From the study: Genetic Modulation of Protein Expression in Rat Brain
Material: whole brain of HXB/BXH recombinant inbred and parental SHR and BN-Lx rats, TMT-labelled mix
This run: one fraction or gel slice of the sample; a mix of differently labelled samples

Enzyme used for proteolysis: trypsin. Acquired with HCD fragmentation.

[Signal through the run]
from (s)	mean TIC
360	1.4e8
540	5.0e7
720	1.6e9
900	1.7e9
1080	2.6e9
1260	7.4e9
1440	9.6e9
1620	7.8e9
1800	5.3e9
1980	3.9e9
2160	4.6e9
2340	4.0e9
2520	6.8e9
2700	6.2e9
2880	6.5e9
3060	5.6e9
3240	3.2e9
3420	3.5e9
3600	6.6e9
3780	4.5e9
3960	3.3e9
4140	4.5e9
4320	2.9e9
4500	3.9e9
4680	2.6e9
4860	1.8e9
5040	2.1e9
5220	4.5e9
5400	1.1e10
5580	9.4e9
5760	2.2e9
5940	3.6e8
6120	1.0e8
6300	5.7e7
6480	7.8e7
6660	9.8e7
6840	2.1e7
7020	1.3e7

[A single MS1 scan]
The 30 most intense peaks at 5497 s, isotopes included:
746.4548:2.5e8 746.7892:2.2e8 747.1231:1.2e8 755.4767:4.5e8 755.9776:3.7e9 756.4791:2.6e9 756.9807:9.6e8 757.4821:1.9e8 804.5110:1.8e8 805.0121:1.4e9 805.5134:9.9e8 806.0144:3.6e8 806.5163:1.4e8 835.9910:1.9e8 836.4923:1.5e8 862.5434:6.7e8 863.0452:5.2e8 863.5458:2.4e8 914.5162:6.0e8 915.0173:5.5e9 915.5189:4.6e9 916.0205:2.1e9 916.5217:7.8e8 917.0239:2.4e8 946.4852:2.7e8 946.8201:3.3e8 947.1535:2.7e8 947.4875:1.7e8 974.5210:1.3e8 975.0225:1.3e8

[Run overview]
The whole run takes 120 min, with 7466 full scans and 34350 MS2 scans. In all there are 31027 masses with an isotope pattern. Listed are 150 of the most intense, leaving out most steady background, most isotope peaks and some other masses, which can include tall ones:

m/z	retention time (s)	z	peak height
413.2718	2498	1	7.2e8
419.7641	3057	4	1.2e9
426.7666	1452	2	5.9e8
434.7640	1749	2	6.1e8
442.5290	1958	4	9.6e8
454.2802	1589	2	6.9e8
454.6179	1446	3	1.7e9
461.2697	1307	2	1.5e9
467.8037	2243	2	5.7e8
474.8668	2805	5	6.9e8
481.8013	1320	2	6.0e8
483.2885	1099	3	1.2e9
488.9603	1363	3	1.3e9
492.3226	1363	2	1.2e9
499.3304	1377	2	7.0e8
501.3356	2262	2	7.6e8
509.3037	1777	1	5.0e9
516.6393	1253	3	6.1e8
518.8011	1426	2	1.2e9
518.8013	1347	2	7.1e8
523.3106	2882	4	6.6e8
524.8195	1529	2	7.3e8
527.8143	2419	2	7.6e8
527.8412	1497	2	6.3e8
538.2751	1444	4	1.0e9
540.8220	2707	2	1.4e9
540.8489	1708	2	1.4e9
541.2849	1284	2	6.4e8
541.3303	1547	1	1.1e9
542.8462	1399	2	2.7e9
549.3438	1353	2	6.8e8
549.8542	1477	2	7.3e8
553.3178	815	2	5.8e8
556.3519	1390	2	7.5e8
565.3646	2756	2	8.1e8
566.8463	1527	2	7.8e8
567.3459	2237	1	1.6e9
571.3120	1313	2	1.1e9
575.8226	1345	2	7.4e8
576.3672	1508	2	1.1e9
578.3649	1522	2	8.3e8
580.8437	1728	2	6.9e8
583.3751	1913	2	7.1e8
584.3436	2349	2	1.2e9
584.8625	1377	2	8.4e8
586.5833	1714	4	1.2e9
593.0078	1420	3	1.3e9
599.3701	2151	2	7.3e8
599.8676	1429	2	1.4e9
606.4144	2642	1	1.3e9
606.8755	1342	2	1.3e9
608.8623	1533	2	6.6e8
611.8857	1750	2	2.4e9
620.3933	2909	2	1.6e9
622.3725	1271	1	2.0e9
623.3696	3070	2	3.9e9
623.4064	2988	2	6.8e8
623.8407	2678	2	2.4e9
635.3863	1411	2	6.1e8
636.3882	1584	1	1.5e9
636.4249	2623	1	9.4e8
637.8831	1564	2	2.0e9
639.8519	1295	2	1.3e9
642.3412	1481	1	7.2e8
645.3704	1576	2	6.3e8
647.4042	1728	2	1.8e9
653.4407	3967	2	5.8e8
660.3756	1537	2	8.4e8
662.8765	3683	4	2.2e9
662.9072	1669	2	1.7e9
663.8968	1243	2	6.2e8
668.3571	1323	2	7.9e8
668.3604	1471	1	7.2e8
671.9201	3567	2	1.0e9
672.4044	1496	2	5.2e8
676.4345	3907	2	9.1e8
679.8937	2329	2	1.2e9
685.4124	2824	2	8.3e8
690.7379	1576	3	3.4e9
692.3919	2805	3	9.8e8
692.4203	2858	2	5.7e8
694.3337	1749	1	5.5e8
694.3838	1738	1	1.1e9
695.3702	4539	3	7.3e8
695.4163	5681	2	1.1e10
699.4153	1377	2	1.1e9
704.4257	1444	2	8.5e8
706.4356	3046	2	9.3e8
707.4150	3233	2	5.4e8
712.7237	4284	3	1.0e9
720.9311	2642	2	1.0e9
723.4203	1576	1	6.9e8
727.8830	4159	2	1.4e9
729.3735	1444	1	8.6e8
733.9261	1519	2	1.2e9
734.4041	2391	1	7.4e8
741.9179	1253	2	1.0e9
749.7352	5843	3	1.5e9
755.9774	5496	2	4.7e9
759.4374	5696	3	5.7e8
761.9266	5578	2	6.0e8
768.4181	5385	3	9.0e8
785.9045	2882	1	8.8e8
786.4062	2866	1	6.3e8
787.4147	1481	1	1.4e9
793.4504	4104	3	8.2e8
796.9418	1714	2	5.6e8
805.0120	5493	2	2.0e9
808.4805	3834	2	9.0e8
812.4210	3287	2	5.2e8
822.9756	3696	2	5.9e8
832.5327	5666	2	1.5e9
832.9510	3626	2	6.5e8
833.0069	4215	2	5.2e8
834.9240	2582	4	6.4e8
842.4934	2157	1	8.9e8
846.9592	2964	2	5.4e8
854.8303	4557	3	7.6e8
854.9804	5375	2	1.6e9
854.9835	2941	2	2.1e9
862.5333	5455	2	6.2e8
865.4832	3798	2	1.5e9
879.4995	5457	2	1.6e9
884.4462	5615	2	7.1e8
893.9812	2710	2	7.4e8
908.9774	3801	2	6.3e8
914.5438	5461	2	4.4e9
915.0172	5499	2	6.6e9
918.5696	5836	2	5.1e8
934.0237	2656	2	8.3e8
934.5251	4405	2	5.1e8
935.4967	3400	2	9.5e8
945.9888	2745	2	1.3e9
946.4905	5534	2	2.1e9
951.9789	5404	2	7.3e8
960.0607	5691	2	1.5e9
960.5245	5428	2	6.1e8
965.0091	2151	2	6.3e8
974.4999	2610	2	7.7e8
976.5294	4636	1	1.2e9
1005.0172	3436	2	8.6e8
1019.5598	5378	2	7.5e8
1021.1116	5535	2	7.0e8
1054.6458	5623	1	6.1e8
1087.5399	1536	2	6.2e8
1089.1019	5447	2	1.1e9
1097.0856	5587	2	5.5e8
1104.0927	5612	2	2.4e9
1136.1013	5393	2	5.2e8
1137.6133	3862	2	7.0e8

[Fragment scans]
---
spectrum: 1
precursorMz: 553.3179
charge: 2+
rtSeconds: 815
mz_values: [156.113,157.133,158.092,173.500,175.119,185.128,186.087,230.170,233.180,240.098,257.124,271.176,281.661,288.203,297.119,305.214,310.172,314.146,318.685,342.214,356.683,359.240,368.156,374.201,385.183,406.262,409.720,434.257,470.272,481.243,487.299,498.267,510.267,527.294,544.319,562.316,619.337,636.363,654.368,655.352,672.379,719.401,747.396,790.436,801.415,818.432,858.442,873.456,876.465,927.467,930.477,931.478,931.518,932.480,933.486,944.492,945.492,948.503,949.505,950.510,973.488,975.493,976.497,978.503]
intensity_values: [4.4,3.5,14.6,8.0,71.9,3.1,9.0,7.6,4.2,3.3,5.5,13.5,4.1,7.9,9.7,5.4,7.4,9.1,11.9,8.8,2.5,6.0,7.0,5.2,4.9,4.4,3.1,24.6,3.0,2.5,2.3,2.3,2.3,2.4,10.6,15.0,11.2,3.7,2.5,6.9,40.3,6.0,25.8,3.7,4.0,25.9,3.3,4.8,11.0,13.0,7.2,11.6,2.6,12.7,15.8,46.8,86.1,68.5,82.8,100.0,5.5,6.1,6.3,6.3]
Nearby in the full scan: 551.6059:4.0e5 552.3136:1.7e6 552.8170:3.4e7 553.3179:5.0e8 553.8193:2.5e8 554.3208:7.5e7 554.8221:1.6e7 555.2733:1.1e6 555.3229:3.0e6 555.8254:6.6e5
Candidate peptides:
1) [+304.2071]-EQGQALR: high
Source protein: Excitatory amino acid transporter 1 (Slc1a3, P24942)
Annotation: {"175.119": "y1", "672.379": "y6", "818.432": "b5", "747.396": "b4", "434.257": "b1", "562.316": "b2", "158.092": "y1-NH3", "271.176": "y2-NH3", "619.337": "b3", "544.319": "y5", "314.146": "int QGQ", "342.214": "y3-NH3", "288.203": "y2", "655.352": "y6-NH3", "719.401": "a4", "359.240": "y3", "257.124": "int GQA", "305.214": "cleaved tag", "385.183": "int QGQA", "406.262": "a1", "790.436": "a5", "470.272": "y4-NH3", "931.518": "b6", "527.294": "y5-NH3", "487.299": "y4"}

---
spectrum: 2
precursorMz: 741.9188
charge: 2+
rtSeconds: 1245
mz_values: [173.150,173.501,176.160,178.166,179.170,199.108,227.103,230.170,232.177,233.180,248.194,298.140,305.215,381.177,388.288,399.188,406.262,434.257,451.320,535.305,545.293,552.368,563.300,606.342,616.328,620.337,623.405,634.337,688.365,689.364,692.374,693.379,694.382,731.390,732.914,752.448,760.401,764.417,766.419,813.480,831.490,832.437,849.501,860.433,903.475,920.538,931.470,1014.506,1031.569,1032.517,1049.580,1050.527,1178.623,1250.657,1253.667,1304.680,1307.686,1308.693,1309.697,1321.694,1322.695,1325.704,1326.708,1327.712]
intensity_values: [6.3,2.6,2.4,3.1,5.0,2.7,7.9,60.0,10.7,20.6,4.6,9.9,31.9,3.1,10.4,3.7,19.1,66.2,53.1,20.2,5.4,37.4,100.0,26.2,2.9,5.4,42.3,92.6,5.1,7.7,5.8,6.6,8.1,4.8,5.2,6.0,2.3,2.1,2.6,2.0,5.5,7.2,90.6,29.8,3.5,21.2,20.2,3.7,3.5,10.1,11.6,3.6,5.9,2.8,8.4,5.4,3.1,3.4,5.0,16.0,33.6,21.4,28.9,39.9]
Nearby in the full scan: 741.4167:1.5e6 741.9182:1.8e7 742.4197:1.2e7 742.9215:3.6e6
Candidate peptides:
1) [+304.2071]-EEAPEATK[+304.2071]: high
Source protein: Microtubule-associated protein 1B (Map1b, P15205)
Annotation: {"563.300": "b2", "634.337": "b3", "849.501": "y5", "434.257": "b1", "451.320": "y1", "623.405": "y3", "552.368": "y2", "305.215": "cleaved tag", "860.433": "b5", "606.342": "a3", "920.538": "y6", "931.470": "b6", "535.305": "a2", "406.262": "a1", "1049.580": "y7", "1032.517": "b7", "298.140": "int EAP", "227.103": "int PE", "832.437": "a5", "752.448": "y4", "831.490": "y5-H2O", "545.293": "b2-H2O", "732.914": "precursor-H2O++", "731.390": "b4", "1014.506": "b7-H2O", "399.188": "int PEAT", "903.475": "a6", "1031.569": "y7-H2O", "616.328": "b3-H2O", "199.108": "int PE-CO"}

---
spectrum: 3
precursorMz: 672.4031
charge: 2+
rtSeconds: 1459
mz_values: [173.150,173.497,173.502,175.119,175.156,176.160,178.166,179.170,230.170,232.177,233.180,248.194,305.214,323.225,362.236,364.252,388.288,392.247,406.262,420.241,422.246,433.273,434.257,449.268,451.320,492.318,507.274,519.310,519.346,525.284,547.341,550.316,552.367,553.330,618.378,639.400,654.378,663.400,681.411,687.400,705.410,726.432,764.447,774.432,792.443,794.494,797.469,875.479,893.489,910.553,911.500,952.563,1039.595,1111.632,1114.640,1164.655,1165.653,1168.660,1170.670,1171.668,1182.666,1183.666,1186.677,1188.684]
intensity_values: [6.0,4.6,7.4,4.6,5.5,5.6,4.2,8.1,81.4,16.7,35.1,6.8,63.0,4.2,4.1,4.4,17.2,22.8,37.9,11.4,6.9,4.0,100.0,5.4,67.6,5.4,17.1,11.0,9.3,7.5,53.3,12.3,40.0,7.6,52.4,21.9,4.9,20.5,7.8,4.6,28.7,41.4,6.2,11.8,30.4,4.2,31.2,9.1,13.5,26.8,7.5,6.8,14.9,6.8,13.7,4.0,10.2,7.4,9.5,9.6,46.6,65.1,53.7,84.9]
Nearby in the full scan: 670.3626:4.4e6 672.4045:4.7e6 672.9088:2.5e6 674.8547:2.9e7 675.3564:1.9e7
Candidate peptides:
1) [+304.2071]-ELASSTK[+304.2071]: high
Source protein: Neurobeachin (Nbea, A0A8I6AB61)
Annotation: {"434.257": "b1", "451.320": "y1", "305.214": "cleaved tag", "547.341": "b2", "618.378": "b3", "726.432": "y4", "552.367": "y2", "406.262": "a1", "797.469": "y5", "792.443": "b5", "705.410": "b4", "910.553": "y6", "639.400": "y3", "663.400": "precursor-H2O++", "893.489": "b6", "774.432": "b5-H2O", "519.346": "a2", "875.479": "b6-H2O", "764.447": "a5", "687.400": "b4-H2O"}

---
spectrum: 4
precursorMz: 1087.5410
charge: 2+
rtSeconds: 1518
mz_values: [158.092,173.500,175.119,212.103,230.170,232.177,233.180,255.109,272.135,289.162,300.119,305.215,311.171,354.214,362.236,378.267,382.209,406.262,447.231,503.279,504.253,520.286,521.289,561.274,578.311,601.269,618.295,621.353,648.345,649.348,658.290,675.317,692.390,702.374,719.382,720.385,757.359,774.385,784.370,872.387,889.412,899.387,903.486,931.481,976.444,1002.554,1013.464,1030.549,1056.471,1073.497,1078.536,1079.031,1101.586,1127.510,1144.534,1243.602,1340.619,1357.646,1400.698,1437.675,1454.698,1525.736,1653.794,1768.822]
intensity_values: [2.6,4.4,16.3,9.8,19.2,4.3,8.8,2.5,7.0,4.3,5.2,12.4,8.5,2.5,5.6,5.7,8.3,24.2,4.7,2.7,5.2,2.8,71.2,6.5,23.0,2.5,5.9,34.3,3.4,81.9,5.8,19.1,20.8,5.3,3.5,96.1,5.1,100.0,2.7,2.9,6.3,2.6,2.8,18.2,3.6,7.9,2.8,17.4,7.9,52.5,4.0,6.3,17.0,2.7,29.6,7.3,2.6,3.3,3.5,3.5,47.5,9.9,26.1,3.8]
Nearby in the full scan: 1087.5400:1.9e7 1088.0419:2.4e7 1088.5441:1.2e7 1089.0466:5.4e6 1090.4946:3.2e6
Candidate peptides:
1) [+304.2071]-TDGAAPNVAPSDVGGGGGTNR: high
Source protein: Contactin-1 (Cntn1, Q63198)
Annotation: {"774.385": "y9", "720.385": "b5", "649.348": "b4", "521.289": "b2", "1073.497": "y12", "1454.698": "y16", "621.353": "a4", "1144.534": "y13", "1653.794": "y19", "406.262": "b1", "578.311": "b3", "692.390": "a5", "675.317": "y8", "931.481": "b7", "1030.549": "b8", "1101.586": "b9", "175.119": "y1", "305.215": "cleaved tag", "1525.736": "y17", "212.103": "int PN", "311.171": "int PNV", "382.209": "int APNV", "1056.471": "y12-NH3", "1002.554": "a8", "1243.602": "y14", "272.135": "y2-NH3", "561.274": "y6", "889.412": "y10", "1079.031": "precursor-NH3++", "618.295": "y7", "658.290": "y8-NH3", "378.267": "a1", "702.374": "b5-H2O", "504.253": "y5", "300.119": "int PSD", "757.359": "y9-NH3", "447.231": "y4", "289.162": "y2", "1078.536": "precursor-H2O++", "1768.822": "y20", "976.444": "y11", "1400.698": "b12", "1437.675": "y16-NH3", "1357.646": "y15", "872.387": "y10-NH3", "903.486": "a7", "1127.510": "y13-NH3", "503.279": "b2-H2O", "1340.619": "y15-NH3", "158.092": "y1-NH3", "601.269": "y7-NH3"}

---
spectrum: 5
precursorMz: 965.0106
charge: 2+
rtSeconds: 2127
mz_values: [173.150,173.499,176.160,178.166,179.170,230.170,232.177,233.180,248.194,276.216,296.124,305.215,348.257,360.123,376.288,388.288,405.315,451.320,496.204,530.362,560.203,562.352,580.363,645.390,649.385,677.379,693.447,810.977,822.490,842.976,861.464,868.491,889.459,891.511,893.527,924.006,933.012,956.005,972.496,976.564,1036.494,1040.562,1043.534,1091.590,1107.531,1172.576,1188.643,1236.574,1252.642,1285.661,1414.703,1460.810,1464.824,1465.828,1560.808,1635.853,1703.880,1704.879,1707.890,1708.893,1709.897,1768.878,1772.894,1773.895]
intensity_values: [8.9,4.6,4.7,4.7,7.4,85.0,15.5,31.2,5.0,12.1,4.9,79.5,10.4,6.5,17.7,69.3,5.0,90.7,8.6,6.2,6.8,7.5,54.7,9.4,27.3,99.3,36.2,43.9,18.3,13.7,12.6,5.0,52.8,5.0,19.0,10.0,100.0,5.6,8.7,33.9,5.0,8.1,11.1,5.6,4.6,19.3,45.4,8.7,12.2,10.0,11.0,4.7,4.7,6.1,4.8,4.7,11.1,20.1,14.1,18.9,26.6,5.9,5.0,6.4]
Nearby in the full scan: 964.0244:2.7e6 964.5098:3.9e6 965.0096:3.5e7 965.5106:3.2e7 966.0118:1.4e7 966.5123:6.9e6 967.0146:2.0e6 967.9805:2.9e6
Candidate peptides:
1) [+42.0106]-SDK[+304.2071]PDM[+15.9949]AEIEK[+304.2071]: high
Source protein: Thymosin beta-4 (Tmsb4x, P62329)
Annotation: {"933.012": "precursor-CH4SO++", "677.379": "b3", "451.320": "y1", "305.215": "cleaved tag", "580.363": "y2", "889.459": "b5", "1188.643": "y8-CH4SO", "810.977": "y9-CH4SO++", "693.447": "y3", "976.564": "y6-CH4SO", "649.385": "a3", "1172.576": "b8-CH4SO", "893.527": "y5", "822.490": "y4", "842.976": "y9++", "861.464": "a5", "1252.642": "y8", "1043.534": "b7-CH4SO", "1414.703": "b10-CH4SO", "1285.661": "b9-CH4SO", "645.390": "int DK[+304.2071]P", "972.496": "b6-CH4SO", "1236.574": "b8", "1040.562": "y6", "562.352": "y2-H2O", "560.203": "int PDM[+15.9949]AE", "360.123": "int PDM[+15.9949]", "956.005": "precursor-H2O++", "1091.590": "y7-CH4SO", "1036.494": "b6", "1107.531": "b7"}

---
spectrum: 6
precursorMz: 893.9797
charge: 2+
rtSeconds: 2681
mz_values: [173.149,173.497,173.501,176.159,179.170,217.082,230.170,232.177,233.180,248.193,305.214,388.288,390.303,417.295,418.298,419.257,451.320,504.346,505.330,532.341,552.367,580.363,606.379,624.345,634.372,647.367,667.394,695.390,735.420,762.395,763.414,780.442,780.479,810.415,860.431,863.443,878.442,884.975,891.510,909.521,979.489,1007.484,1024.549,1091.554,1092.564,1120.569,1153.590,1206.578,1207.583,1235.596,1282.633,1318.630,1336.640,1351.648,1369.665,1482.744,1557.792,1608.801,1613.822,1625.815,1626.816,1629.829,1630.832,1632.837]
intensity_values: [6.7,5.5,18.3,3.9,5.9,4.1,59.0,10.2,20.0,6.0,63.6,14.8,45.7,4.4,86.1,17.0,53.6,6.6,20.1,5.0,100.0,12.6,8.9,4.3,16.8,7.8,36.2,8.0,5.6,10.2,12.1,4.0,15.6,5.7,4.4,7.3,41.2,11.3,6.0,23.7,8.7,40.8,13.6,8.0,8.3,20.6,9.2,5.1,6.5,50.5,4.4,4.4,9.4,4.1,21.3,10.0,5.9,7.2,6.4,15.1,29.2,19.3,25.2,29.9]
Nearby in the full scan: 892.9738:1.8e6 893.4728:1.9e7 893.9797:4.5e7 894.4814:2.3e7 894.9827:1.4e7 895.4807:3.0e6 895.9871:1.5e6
Candidate peptides:
1) [+304.2071]-ISEEDELDTK[+304.2071]: high
Source protein: Astrocytic phosphoprotein PEA-15 (Pea15, Q5U318)
Annotation: {"552.367": "y2", "418.298": "b1", "305.214": "cleaved tag", "451.320": "y1", "1235.596": "b8", "390.303": "a1", "878.442": "b5", "1007.484": "b6", "667.394": "y3", "909.521": "y5", "1369.665": "y9", "1120.569": "b7", "505.330": "b2", "634.372": "b3", "780.479": "y4", "1024.549": "y6", "763.414": "b4", "884.975": "precursor-H2O++", "1336.640": "b9", "1153.590": "y7", "606.379": "a3", "979.489": "a6", "891.510": "y5-H2O", "735.420": "a4", "1282.633": "y8", "860.431": "b5-H2O", "1318.630": "b9-H2O", "217.082": "int SE", "1351.648": "y9-H2O"}
Likely interfering peptide: [+304.2071]-NLDDTIDDEK[+304.2071] [z=2] - b2 532.341, y2 580.363, b3 647.367, y3 695.390, b4 762.395, y4 810.415, b5 863.443, b7 1091.554, b8 1206.578

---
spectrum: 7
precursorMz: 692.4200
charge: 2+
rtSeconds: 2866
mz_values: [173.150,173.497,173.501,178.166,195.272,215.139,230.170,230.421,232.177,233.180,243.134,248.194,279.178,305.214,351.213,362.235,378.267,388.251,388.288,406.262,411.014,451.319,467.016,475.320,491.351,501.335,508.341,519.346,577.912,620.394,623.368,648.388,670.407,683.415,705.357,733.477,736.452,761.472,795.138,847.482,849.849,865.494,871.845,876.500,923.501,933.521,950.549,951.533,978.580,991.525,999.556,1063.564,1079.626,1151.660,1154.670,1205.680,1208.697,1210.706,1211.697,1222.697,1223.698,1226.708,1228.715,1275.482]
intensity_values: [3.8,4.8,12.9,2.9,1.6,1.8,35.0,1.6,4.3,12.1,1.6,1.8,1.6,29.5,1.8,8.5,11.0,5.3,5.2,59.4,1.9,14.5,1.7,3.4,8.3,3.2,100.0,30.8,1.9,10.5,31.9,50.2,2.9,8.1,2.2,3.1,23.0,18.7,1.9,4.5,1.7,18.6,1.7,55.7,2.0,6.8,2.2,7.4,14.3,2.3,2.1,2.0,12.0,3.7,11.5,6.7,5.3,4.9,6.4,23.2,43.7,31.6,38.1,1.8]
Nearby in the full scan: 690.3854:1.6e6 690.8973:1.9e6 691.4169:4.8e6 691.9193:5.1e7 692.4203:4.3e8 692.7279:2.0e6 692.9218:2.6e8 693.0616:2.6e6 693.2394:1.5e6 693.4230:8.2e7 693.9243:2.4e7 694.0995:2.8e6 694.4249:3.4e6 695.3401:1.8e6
Candidate peptides:
1) [+304.2071]-TIELDGK[+304.2071]: low
2) [+304.2071]-TLEIDGK[+304.2071]: very low
I/L variants: identical fragment masses.
Source protein: Ras-related protein Rab-1B (Rab1b, P10536) (or a close relative)
Annotation (first sequence): {"508.341": "y2", "406.262": "b1", "876.500": "b5", "648.388": "b3", "623.368": "y3", "519.346": "b2", "305.214": "cleaved tag", "736.452": "y4", "761.472": "b4", "865.494": "y5", "451.319": "y1", "978.580": "y6", "378.267": "a1", "620.394": "a3", "491.351": "a2", "683.415": "precursor-H2O++", "933.521": "b6", "847.482": "y5-H2O", "501.335": "b2-H2O", "733.477": "a4", "215.139": "int IE-CO", "243.134": "int IE"}

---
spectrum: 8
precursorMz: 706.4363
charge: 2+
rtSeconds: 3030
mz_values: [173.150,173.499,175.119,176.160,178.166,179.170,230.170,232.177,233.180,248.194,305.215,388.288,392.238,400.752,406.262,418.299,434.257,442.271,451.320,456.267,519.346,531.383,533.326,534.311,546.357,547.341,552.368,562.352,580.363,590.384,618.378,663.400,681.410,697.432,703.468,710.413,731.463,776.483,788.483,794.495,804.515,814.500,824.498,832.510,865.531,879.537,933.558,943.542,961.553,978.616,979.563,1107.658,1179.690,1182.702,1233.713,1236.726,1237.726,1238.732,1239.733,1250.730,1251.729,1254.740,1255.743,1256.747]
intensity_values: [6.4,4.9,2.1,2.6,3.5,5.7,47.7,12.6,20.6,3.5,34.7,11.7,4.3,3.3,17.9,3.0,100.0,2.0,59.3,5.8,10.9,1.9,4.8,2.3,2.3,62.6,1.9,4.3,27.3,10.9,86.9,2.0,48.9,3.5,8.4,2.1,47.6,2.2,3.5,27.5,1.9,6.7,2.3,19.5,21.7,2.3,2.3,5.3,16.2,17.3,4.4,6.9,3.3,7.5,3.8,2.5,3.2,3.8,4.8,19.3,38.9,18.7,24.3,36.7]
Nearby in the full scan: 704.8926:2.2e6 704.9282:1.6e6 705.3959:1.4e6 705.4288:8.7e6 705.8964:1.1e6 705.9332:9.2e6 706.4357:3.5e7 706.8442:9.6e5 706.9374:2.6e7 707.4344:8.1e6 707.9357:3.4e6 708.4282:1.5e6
Candidate peptides:
1) [+304.2071]-ELALTEK[+304.2071]: high
Source protein: Protein-arginine deiminase type-2 (Padi2, P20717)
Annotation: {"434.257": "b1", "618.378": "b3", "547.341": "b2", "451.320": "y1", "681.410": "y3", "731.463": "b4", "305.215": "cleaved tag", "794.495": "y4", "580.363": "y2", "865.531": "y5", "832.510": "b5", "406.262": "a1", "978.616": "y6", "961.553": "b6", "590.384": "a3", "519.346": "a2", "703.468": "a4", "814.500": "b5-H2O", "943.542": "b6-H2O", "562.352": "y2-H2O", "697.432": "precursor-H2O++", "933.558": "a6", "776.483": "y4-H2O", "663.400": "y3-H2O", "804.515": "a5"}

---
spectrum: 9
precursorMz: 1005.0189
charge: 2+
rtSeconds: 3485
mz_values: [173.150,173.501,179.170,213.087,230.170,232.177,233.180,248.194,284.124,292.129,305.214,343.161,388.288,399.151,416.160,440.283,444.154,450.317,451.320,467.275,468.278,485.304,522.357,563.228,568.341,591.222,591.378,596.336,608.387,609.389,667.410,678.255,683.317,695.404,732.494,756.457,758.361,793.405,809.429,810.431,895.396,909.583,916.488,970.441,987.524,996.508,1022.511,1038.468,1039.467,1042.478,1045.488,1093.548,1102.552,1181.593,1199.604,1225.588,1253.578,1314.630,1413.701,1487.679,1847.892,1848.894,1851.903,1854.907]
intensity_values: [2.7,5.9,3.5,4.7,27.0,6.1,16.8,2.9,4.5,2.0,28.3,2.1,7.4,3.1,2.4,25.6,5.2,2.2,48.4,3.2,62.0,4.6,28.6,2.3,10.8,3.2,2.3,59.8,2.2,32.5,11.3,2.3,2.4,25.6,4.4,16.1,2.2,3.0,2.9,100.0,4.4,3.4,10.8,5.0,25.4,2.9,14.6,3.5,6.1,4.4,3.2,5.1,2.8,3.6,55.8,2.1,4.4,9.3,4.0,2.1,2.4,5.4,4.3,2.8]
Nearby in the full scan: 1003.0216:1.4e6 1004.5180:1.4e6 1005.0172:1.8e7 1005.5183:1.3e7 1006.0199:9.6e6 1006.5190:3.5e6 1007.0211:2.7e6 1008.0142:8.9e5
Candidate peptides:
1) [+304.2071]-YQVDPDAC[+57.0215]FSAK[+304.2071]: high
Source protein: Non-selective voltage-gated ion channel VDAC1 (Vdac1, Q9Z2L0)
Annotation: {"810.431": "b4", "468.278": "b1", "596.336": "b2", "1199.604": "y8", "451.320": "y1", "609.389": "y3", "522.357": "y2", "305.214": "cleaved tag", "695.404": "b3", "440.283": "a1", "987.524": "y6", "756.457": "y4", "1022.511": "b6", "667.410": "a3", "568.341": "a2", "916.488": "y5", "1314.630": "y9", "444.154": "int PDAC[+57.0215]", "1093.548": "b7", "213.087": "int DP", "284.124": "int PDA", "1253.578": "b8", "1413.701": "y10", "1181.593": "y8-H2O", "591.222": "int PDAC[+57.0215]F", "399.151": "int DPDA", "793.405": "b4-NH3", "996.508": "precursor-NH3++", "1102.552": "y7", "591.378": "y3-H2O", "678.255": "int PDAC[+57.0215]FS", "343.161": "int QVD", "1487.679": "b10", "1225.588": "a8"}

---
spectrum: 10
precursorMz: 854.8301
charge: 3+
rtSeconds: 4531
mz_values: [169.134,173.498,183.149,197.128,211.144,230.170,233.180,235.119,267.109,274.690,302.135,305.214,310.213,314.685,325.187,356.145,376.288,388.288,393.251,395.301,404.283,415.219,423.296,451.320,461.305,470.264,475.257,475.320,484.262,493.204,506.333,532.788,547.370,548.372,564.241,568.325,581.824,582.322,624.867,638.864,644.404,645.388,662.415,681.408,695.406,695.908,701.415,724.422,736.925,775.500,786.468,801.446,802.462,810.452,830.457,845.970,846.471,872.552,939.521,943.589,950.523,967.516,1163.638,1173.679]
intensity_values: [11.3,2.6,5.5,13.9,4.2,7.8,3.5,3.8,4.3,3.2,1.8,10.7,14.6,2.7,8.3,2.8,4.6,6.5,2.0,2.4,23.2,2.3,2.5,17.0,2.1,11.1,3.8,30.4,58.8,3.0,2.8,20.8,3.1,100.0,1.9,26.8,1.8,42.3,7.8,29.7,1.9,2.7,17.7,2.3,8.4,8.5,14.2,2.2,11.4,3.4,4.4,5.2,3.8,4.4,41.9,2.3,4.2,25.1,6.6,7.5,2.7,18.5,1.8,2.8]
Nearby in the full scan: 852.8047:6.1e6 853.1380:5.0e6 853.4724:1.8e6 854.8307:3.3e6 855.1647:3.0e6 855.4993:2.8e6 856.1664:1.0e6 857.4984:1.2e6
Candidate peptides:
1) [+304.2071]-VAPEEHPVLLTEAPLNPK[+304.2071]: high
Source protein: Actin, cytoplasmic 2 (Actg1, P63259) (or a close relative)
Annotation: {"548.372": "y2", "484.262": "b6++", "582.322": "b8++", "830.457": "b5", "475.320": "b2", "638.864": "b9++", "872.552": "y5", "404.283": "b1", "532.788": "b7++", "967.516": "b6", "662.415": "y3", "451.320": "y1", "310.213": "int PVL", "701.415": "b4", "197.128": "int PV", "736.925": "b11-H2O++", "169.134": "int PV-CO", "305.214": "cleaved tag", "695.908": "b10++ iso1", "695.406": "b10++", "325.187": "int PLN", "943.589": "y6", "939.521": "a6", "183.149": "int PL-CO", "801.446": "b12-H2O++", "376.288": "a1", "810.452": "b12++", "267.109": "int EH", "211.144": "int PL", "846.471": "b13++ iso1", "235.119": "int HP", "802.462": "a5", "475.257": "b6-H2O++", "775.500": "y4", "274.690": "y2++", "493.204": "int PEEH", "1173.679": "y8", "356.145": "int PEE", "645.388": "y3-NH3", "423.296": "int PVLL", "415.219": "int LTEA", "845.970": "b13++", "644.404": "y3-H2O", "302.135": "int TEA", "1163.638": "b8"}

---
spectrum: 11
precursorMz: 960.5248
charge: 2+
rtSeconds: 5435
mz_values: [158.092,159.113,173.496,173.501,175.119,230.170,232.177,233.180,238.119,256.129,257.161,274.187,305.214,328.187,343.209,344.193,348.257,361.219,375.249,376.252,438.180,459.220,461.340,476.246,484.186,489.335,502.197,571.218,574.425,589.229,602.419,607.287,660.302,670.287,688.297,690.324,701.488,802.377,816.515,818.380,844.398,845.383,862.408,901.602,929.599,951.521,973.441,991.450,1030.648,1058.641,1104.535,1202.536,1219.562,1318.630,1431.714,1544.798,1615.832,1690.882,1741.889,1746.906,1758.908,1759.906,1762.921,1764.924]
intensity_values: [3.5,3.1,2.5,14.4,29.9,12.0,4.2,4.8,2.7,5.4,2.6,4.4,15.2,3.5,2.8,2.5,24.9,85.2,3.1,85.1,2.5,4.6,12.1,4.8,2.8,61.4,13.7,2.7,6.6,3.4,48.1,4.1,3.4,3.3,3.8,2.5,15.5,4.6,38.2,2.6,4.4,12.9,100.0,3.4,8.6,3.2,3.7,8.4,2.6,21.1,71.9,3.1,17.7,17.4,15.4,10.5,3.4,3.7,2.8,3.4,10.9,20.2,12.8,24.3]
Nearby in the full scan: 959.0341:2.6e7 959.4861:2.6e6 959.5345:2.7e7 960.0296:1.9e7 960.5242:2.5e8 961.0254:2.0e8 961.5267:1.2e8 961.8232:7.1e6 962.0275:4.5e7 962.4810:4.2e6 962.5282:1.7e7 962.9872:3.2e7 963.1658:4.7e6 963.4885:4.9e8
Candidate peptides:
1) [+304.2071]-AILVDLEPGTMDSVR: high
Source protein: Tubulin beta-3 chain (Tubb3, Q4QRB4) (or a close relative)
Annotation: {"862.408": "y8", "361.219": "y3", "376.252": "b1", "1104.535": "y10", "489.335": "b2", "602.419": "b3", "816.515": "b5", "175.119": "y1", "348.257": "a1", "1058.641": "b7", "1219.562": "y11", "1318.630": "y12", "701.488": "b4", "1431.714": "y13", "305.214": "cleaved tag", "502.197": "int PGTMD", "845.383": "y8-NH3", "461.340": "a2", "1544.798": "y14", "929.599": "b6", "991.450": "y9", "574.425": "a3", "256.129": "int PGT", "476.246": "y4", "459.220": "y4-NH3", "844.398": "y8-H2O", "274.187": "y2", "607.287": "y5", "973.441": "y9-H2O", "158.092": "y1-NH3", "328.187": "int LVD", "589.229": "int PGTMDS", "901.602": "a6", "951.521": "precursor-H2O++", "1202.536": "y11-NH3", "343.209": "y3-H2O", "238.119": "int PGT-H2O", "1030.648": "a7", "257.161": "y2-NH3", "690.324": "y6-H2O", "344.193": "y3-NH3"}

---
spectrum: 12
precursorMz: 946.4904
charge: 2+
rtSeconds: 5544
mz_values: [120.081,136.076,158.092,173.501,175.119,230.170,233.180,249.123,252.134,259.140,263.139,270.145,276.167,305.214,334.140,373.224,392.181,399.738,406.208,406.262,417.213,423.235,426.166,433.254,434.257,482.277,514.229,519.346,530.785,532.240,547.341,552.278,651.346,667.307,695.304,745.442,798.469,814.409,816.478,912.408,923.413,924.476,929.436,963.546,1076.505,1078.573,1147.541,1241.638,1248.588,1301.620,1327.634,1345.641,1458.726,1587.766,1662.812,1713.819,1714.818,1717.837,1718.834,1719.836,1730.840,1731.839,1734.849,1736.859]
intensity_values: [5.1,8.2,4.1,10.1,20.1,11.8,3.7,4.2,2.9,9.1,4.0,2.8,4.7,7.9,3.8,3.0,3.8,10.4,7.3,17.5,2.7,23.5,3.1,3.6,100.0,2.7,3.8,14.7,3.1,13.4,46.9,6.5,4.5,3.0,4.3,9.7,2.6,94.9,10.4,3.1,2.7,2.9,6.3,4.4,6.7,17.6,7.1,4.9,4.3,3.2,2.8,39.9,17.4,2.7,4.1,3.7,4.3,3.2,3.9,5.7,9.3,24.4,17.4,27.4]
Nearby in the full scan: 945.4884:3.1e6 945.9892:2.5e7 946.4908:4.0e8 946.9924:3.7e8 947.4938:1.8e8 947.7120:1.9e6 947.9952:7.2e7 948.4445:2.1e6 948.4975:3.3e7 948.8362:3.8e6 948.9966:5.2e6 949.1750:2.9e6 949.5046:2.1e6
Candidate peptides:
1) [+304.2071]-ELPTAFDYVEFTR: high
Source protein: Spectrin alpha chain, non-erythrocytic 1 (Sptan1, P16086)
Annotation: {"434.257": "b1", "814.409": "y6", "547.341": "b2", "1345.641": "y11", "423.235": "y3", "175.119": "y1", "1078.573": "b7", "406.262": "a1", "1458.726": "y12", "519.346": "a2", "532.240": "int PTAFD", "816.478": "b5", "745.442": "b4", "259.140": "y2-NH3", "136.076": "imm Y", "305.214": "cleaved tag", "406.208": "y3-NH3", "1147.541": "y9", "1076.505": "y8", "552.278": "y4", "929.436": "y7", "120.081": "imm F", "1241.638": "b8", "276.167": "y2", "651.346": "y5", "963.546": "b6", "695.304": "int PTAFDY", "1248.588": "y10", "249.123": "int FT", "158.092": "y1-NH3", "263.139": "int YV", "334.140": "int AFD", "392.181": "int YVE", "912.408": "y7-NH3", "426.166": "int FDY", "252.134": "int PTA-H2O", "1327.634": "y11-H2O", "270.145": "int PTA", "417.213": "int PTAF", "798.469": "b5-H2O"}

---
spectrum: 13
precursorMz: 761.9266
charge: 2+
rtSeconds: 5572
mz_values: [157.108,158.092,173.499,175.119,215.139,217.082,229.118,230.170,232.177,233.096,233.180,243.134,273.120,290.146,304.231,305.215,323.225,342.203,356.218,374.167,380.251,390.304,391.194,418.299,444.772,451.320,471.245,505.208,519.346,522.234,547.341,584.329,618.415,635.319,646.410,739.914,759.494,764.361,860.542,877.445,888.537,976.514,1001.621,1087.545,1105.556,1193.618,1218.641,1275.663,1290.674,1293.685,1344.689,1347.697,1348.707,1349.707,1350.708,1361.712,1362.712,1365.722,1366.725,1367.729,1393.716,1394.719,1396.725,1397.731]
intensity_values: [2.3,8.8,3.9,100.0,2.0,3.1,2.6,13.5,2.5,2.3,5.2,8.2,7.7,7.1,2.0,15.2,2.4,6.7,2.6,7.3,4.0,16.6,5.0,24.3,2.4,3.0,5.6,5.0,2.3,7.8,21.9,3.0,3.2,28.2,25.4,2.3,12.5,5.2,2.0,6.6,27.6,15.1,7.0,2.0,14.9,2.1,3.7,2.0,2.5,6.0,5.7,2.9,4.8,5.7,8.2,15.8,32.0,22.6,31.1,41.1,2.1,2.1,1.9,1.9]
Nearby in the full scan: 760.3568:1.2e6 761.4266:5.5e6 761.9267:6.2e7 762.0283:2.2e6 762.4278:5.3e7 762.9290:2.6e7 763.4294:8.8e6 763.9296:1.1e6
Candidate peptides:
1) [+304.2071]-IEVIEIMTDR: high
Source protein: Heterogeneous nuclear ribonucleoprotein A1 (Hnrnpa1, P04256)
Annotation: {"175.119": "y1", "635.319": "y5", "888.537": "b5", "646.410": "b3", "418.299": "b1", "547.341": "b2", "390.304": "a1", "305.215": "cleaved tag", "976.514": "y8", "1105.556": "y9", "759.494": "b4", "158.092": "y1-NH3", "243.134": "int IE", "522.234": "y4", "273.120": "y2-NH3", "374.167": "y3-NH3", "290.146": "y2", "1001.621": "b6", "342.203": "int EVI", "877.445": "y7", "471.245": "int EVIE", "764.361": "y6", "505.208": "y4-NH3", "391.194": "y3", "618.415": "a3", "217.082": "int TD", "356.218": "int IEI", "229.118": "int EV", "157.108": "y1-H2O", "519.346": "a2", "233.096": "int MT", "1087.545": "y9-H2O", "215.139": "int IE-CO", "860.542": "a5"}

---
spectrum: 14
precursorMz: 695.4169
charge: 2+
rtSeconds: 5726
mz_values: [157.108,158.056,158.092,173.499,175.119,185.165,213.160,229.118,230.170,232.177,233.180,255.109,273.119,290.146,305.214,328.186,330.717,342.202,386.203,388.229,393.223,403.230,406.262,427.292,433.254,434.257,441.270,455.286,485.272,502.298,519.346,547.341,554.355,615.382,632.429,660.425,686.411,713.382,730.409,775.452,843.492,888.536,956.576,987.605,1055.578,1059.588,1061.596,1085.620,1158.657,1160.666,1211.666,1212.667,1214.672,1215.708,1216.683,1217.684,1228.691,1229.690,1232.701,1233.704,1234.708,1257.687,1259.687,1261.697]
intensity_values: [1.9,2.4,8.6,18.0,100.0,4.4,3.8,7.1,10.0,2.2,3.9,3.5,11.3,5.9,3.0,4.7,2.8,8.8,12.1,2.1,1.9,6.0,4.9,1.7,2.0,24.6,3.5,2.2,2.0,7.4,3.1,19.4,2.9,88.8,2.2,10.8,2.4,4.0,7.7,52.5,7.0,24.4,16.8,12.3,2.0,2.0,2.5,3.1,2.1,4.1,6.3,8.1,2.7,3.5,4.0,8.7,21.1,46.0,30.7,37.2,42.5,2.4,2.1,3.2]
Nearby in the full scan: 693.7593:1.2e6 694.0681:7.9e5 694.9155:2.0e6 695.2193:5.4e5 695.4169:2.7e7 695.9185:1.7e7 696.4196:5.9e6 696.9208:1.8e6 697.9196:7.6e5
Candidate peptides:
1) [+304.2071]-EIIDLVLDR: high
Source protein: Tubulin alpha-1B chain (Tuba1b, Q6P9V9) (or a close relative)
Annotation: {"175.119": "y1", "615.382": "y5", "775.452": "b4", "434.257": "b1", "888.536": "b5", "547.341": "b2", "956.576": "y8", "987.605": "b6", "386.203": "y3-NH3", "273.119": "y2-NH3", "660.425": "b3", "342.202": "int IID", "158.092": "y1-NH3", "730.409": "y6", "502.298": "y4", "229.118": "int ID", "843.492": "y7", "403.230": "y3", "290.146": "y2", "406.262": "a1", "328.186": "int DLV", "185.165": "int LV-CO", "713.382": "y6-NH3", "213.160": "int LV", "1215.708": "b8", "441.270": "int IDLV", "519.346": "a2", "305.214": "cleaved tag", "686.411": "precursor-H2O++", "455.286": "int IIDL", "632.429": "a3", "485.272": "y4-NH3", "157.108": "y1-H2O"}

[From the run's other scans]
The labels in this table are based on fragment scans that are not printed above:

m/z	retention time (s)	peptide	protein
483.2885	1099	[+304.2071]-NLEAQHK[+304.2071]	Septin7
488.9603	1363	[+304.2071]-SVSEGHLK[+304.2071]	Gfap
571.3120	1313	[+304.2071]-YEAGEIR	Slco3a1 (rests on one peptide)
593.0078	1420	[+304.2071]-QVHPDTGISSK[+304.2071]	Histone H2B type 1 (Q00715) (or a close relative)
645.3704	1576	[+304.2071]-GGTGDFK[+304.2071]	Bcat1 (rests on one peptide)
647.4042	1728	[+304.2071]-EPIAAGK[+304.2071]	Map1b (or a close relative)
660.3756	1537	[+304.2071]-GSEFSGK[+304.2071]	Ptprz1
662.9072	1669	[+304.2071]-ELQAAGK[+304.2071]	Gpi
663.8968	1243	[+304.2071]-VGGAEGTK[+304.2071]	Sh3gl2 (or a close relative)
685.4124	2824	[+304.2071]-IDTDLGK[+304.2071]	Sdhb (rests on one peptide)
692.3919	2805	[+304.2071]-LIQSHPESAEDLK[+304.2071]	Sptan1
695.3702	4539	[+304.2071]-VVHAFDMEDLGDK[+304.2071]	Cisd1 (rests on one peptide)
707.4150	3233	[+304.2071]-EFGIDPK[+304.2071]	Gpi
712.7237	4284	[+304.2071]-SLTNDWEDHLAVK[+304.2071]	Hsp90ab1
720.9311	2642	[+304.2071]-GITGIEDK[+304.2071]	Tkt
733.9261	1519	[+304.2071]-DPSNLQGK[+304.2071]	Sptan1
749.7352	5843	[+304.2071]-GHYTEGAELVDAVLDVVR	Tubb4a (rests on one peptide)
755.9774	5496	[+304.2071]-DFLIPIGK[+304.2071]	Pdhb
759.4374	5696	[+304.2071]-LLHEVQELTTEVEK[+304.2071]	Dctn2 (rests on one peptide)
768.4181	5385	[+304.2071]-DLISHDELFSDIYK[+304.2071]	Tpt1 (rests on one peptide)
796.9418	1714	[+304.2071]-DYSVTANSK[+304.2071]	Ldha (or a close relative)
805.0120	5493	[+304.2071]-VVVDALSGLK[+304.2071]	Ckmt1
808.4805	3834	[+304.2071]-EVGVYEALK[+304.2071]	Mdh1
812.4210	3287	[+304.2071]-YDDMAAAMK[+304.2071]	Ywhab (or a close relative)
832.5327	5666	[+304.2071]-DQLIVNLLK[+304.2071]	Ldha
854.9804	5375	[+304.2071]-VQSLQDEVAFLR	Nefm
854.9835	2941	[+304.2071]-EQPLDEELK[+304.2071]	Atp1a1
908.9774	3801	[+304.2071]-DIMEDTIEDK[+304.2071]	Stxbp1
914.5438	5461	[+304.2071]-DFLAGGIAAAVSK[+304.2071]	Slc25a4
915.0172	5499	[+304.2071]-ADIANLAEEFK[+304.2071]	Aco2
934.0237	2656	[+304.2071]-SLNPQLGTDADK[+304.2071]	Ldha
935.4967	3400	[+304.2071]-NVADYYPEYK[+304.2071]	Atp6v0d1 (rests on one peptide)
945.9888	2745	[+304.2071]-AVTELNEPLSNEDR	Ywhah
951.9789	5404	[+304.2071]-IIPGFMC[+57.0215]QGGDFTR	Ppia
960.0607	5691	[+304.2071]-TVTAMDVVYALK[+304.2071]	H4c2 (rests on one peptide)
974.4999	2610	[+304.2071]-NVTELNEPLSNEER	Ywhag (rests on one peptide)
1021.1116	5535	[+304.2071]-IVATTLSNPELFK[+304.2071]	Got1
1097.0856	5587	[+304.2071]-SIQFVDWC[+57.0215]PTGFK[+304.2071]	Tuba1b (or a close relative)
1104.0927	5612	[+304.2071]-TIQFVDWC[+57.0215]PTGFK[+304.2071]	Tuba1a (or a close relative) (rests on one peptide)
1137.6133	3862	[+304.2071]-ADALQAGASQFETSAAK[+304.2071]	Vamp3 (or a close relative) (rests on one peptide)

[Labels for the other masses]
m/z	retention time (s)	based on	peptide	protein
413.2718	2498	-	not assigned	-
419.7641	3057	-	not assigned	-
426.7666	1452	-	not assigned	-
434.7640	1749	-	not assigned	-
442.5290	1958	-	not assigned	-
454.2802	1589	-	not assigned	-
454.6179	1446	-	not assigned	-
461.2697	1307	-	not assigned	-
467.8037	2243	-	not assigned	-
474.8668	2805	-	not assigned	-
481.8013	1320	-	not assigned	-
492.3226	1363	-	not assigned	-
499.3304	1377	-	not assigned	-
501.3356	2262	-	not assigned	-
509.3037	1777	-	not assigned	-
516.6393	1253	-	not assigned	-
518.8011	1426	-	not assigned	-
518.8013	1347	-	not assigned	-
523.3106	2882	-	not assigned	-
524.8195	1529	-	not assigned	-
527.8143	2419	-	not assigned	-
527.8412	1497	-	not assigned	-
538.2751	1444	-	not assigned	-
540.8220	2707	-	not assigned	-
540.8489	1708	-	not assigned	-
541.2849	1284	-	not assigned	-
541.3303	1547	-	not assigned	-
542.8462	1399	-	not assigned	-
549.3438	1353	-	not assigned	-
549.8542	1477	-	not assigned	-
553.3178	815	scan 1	[+304.2071]-EQGQALR	Slc1a3
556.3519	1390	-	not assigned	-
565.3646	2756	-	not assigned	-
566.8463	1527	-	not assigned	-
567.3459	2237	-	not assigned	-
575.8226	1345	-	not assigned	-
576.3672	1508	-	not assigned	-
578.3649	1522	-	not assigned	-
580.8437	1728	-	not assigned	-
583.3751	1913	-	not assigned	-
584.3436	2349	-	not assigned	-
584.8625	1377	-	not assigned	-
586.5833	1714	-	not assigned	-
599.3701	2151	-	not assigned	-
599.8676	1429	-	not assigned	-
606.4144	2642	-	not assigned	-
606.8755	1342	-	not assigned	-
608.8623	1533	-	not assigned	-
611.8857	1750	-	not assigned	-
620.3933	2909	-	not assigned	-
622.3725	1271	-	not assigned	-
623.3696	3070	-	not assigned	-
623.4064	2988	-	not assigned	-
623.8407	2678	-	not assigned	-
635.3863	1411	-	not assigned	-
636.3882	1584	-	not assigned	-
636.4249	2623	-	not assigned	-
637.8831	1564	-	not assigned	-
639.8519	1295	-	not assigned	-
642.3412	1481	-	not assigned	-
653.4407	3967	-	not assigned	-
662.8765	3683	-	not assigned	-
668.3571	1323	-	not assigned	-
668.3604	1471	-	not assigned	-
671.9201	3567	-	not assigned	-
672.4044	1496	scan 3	[+304.2071]-ELASSTK[+304.2071]	Nbea
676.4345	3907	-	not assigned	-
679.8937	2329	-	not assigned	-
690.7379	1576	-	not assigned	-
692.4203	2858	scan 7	[+304.2071]-TIELDGK[+304.2071] (I or L uncertain)	Rab1b (or a close relative)
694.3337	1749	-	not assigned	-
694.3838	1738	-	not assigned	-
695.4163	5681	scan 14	[+304.2071]-EIIDLVLDR	Tuba1b (or a close relative)
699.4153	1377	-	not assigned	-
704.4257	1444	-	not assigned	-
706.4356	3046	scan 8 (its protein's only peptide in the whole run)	[+304.2071]-ELALTEK[+304.2071]	Padi2 (rests on one peptide)
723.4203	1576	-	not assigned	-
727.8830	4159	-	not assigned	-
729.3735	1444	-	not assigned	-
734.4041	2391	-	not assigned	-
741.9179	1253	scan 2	[+304.2071]-EEAPEATK[+304.2071]	Map1b
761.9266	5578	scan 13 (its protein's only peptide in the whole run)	[+304.2071]-IEVIEIMTDR	Hnrnpa1 (rests on one peptide)
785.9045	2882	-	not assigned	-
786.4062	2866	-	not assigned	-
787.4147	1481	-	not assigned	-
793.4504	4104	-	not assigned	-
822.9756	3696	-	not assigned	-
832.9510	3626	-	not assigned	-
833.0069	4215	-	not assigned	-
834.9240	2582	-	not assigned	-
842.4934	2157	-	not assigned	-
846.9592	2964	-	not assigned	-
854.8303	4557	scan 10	[+304.2071]-VAPEEHPVLLTEAPLNPK[+304.2071]	Actg1 (or a close relative)
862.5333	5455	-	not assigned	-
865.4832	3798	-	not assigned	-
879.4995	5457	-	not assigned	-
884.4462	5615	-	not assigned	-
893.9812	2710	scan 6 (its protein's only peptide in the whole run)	[+304.2071]-ISEEDELDTK[+304.2071]	Pea15 (rests on one peptide)
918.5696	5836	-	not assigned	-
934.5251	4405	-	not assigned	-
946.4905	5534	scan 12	[+304.2071]-ELPTAFDYVEFTR	Sptan1
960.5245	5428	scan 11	[+304.2071]-AILVDLEPGTMDSVR	Tubb3 (or a close relative)
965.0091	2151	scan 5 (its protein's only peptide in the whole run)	[+42.0106]-SDK[+304.2071]PDM[+15.9949]AEIEK[+304.2071]	Tmsb4x (rests on one peptide)
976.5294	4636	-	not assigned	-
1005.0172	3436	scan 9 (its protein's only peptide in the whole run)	[+304.2071]-YQVDPDAC[+57.0215]FSAK[+304.2071]	Vdac1 (rests on one peptide)
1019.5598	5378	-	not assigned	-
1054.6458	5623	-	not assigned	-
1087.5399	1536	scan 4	[+304.2071]-TDGAAPNVAPSDVGGGGGTNR	Cntn1
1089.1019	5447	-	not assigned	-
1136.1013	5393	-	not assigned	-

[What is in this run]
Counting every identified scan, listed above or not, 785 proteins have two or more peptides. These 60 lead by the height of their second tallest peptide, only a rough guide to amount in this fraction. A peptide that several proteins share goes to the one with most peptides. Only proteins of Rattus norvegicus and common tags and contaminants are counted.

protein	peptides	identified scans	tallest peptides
Spectrin alpha chain, non-erythrocytic 1 (Sptan1, P16086)	22	59	2.1e9 1.2e9 9.8e8
Microtubule-associated protein 1B (Map1b, P15205)	13	28	1.8e9 1.0e9 9.6e7
L-lactate dehydrogenase A chain (Ldha, P04642)	6	10	1.5e9 8.3e8 5.6e8
Tubulin alpha-1B chain (Tuba1b, Q6P9V9) (or a close relative)	11	40	1.1e10 5.5e8 1.6e8
Glucose-6-phosphate isomerase (Gpi, Q6P6V0)	4	14	1.7e9 5.4e8 1.1e8
Neurofilament medium polypeptide (Nefm, P12839)	7	18	1.6e9 4.6e8 9.0e7
Glial fibrillary acidic protein (Gfap, P47819)	3	10	1.3e9 4.4e8 1.1e7
Transketolase (Tkt, P50137)	3	16	1.0e9 4.3e8 1.3e8
Rab GDP dissociation inhibitor alpha (Gdi1, P50398)	3	12	7.4e8 4.0e8 7.2e6
Contactin-1 (Cntn1, Q63198)	5	24	6.2e8 3.1e8 1.9e7
Nucleoside diphosphate kinase A (Nme1, Q05982)	2	7	3.5e8 2.6e8
Endophilin-A1 (Sh3gl2, O35179) (or a close relative)	3	14	6.2e8 2.2e8 7.9e7
Sodium/potassium-transporting ATPase subunit alpha-1 (Atp1a1, P06685)	9	44	2.1e9 2.1e8 1.8e8
14-3-3 protein zeta/delta (Ywhaz, P63102)	4	14	2.0e8 1.9e8 1.8e7
Microtubule-associated protein 2 (Map2, P15146)	7	13	3.8e8 1.9e8 2.5e7
Alpha-enolase (Eno1, P04764)	3	11	3.6e8 1.9e8 2.3e7
Receptor-type tyrosine-protein phosphatase zeta (Ptprz1, Q62656)	4	9	8.4e8 1.9e8 1.3e8
Erythrocyte membrane protein band 4.1-like 3 (Epb41l3, A6KF70)	5	18	2.5e8 1.8e8 1.7e8
Malate dehydrogenase, cytoplasmic (Mdh1, O88989)	3	9	9.0e8 1.8e8 5.4e7
Aspartate aminotransferase, cytoplasmic (Got1, P13221)	6	17	7.0e8 1.6e8 1.6e8
Parkinson disease protein 7 homolog (Park7, O88767)	3	8	2.7e8 1.6e8 4.4e6
Spectrin beta chain (Sptbn1, A6JQC5)	14	30	1.5e9 1.5e8 7.7e7
Plectin (Plec, P30427)	12	24	1.9e8 1.5e8 3.9e7
Heat shock 70 kDa protein 4 (Hspa4, O88600)	6	23	1.7e8 1.5e8 1.1e8
Eukaryotic translation initiation factor 5A-1 (Eif5a, Q3T1J1)	2	13	3.6e8 1.5e8
Sarcoplasmic/endoplasmic reticulum calcium ATPase 2 (Atp2a2, P11507)	3	10	1.6e8 1.5e8 9.0e6
Beta-soluble NSF attachment protein (Napb, P85969)	4	20	1.5e8 1.3e8 2.8e7
Dihydropyrimidinase-related protein 3 (Dpysl3, Q62952)	6	17	1.6e8 1.3e8 6.4e7
Flotillin-2 (Flot2, Q9Z2S9)	4	12	2.0e8 1.3e8 4.0e7
60 kDa heat shock protein, mitochondrial (Hspd1, P63039)	7	29	1.0e9 1.2e8 3.9e7
Mitochondrial import receptor subunit TOM70 (Tomm70, Q75Q39)	5	18	2.4e8 1.2e8 5.0e7
Hexokinase-1 (Hk1, P05708)	7	16	4.3e8 1.2e8 7.0e7
Ras-related protein Rab-1B (Rab1b, P10536)	4	9	5.7e8 1.2e8 2.0e7
Ras-related protein Rab-11B (Rab11b, O35509)	3	6	1.3e8 1.1e8 3.3e6
Heat shock protein HSP 90-beta (Hsp90ab1, P34058)	6	27	1.0e9 1.0e8 6.2e7
Neuronal-specific septin-3 (Septin3, Q9WU34)	3	7	3.1e8 1.0e8 1.2e7
Vacuolar protein sorting-associated protein 35 (Vps35, A0A8I6AI89)	3	5	1.6e8 9.9e7 1.9e6
Ankyrin 2 (Ank2, A0A0G2KAS9)	13	28	1.1e8 9.8e7 2.8e7
Cytoplasmic dynein 1 heavy chain 1 (Dync1h1, P38650)	13	32	2.7e8 9.5e7 6.7e7
SRC kinase signaling inhibitor 1 (Srcin1, Q9QXY2)	3	5	1.2e8 9.5e7 6.3e6
Unconventional myosin-Va (Myo5a, Q9QYF3)	7	26	1.0e8 9.4e7 7.0e7
Heterogeneous nuclear ribonucleoprotein Q (Syncrip, Q7TP47)	2	5	2.8e8 9.3e7
Syntaxin-binding protein 1 (Stxbp1, P61765)	4	51	6.3e8 8.8e7 2.5e7
Rho-associated protein kinase 2 (Rock2, Q62868)	2	4	1.0e8 8.8e7
Excitatory amino acid transporter 1 (Slc1a3, P24942)	3	14	5.8e8 8.6e7 1.8e6
Brevican core protein (Bcan, P55068)	7	23	2.6e8 7.8e7 4.1e7
Aconitate hydratase, mitochondrial (Aco2, Q9ER34)	6	19	6.6e9 7.8e7 3.3e7
Serine/threonine-protein phosphatase 2A catalytic subunit alpha isoform (Ppp2ca, P63331)	3	11	2.8e8 7.8e7 2.1e7
Alpha-1,4 glucan phosphorylase (Pygb, G3V6Y6)	2	5	9.4e7 7.8e7
Solute carrier family 12 member 2 (Slc12a2, E9PTX9)	4	8	1.5e8 7.3e7 1.6e7
Spectrin beta chain, non-erythrocytic 2 (Sptbn2, Q9QWN8)	10	23	7.5e7 7.1e7 4.0e7
Microtubule-associated protein 1A (Map1a, P34926)	10	22	1.1e8 7.0e7 4.1e7
Oxidation resistance protein 1 (Oxr1, Q4V8B0)	6	7	1.3e8 7.0e7 1.8e7
Phosphoglucomutase-1 (Pgm1, P38652)	3	6	1.3e8 7.0e7 6.7e6
Guanine deaminase (Gda, F7E134)	3	5	8.2e7 6.7e7 3.8e6
Glutaminase kidney isoform, mitochondrial (Gls, P13264)	5	17	3.1e8 6.5e7 1.0e7
Cytochrome b-c1 complex subunit Rieske, mitochondrial (Uqcrfs1, P20788)	3	6	1.0e8 6.4e7 7.7e6
Clathrin heavy chain 1 (Cltc, P11442)	8	20	1.7e8 6.2e7 4.1e7
G protein-regulated inducer of neurite outgrowth 1 (Gprin1, A0A8I6AJM0)	2	7	7.6e7 5.9e7
Pyruvate dehydrogenase E1 component subunit beta, mitochondrial (Pdhb, P49432)	3	9	4.7e9 5.8e7 2.1e7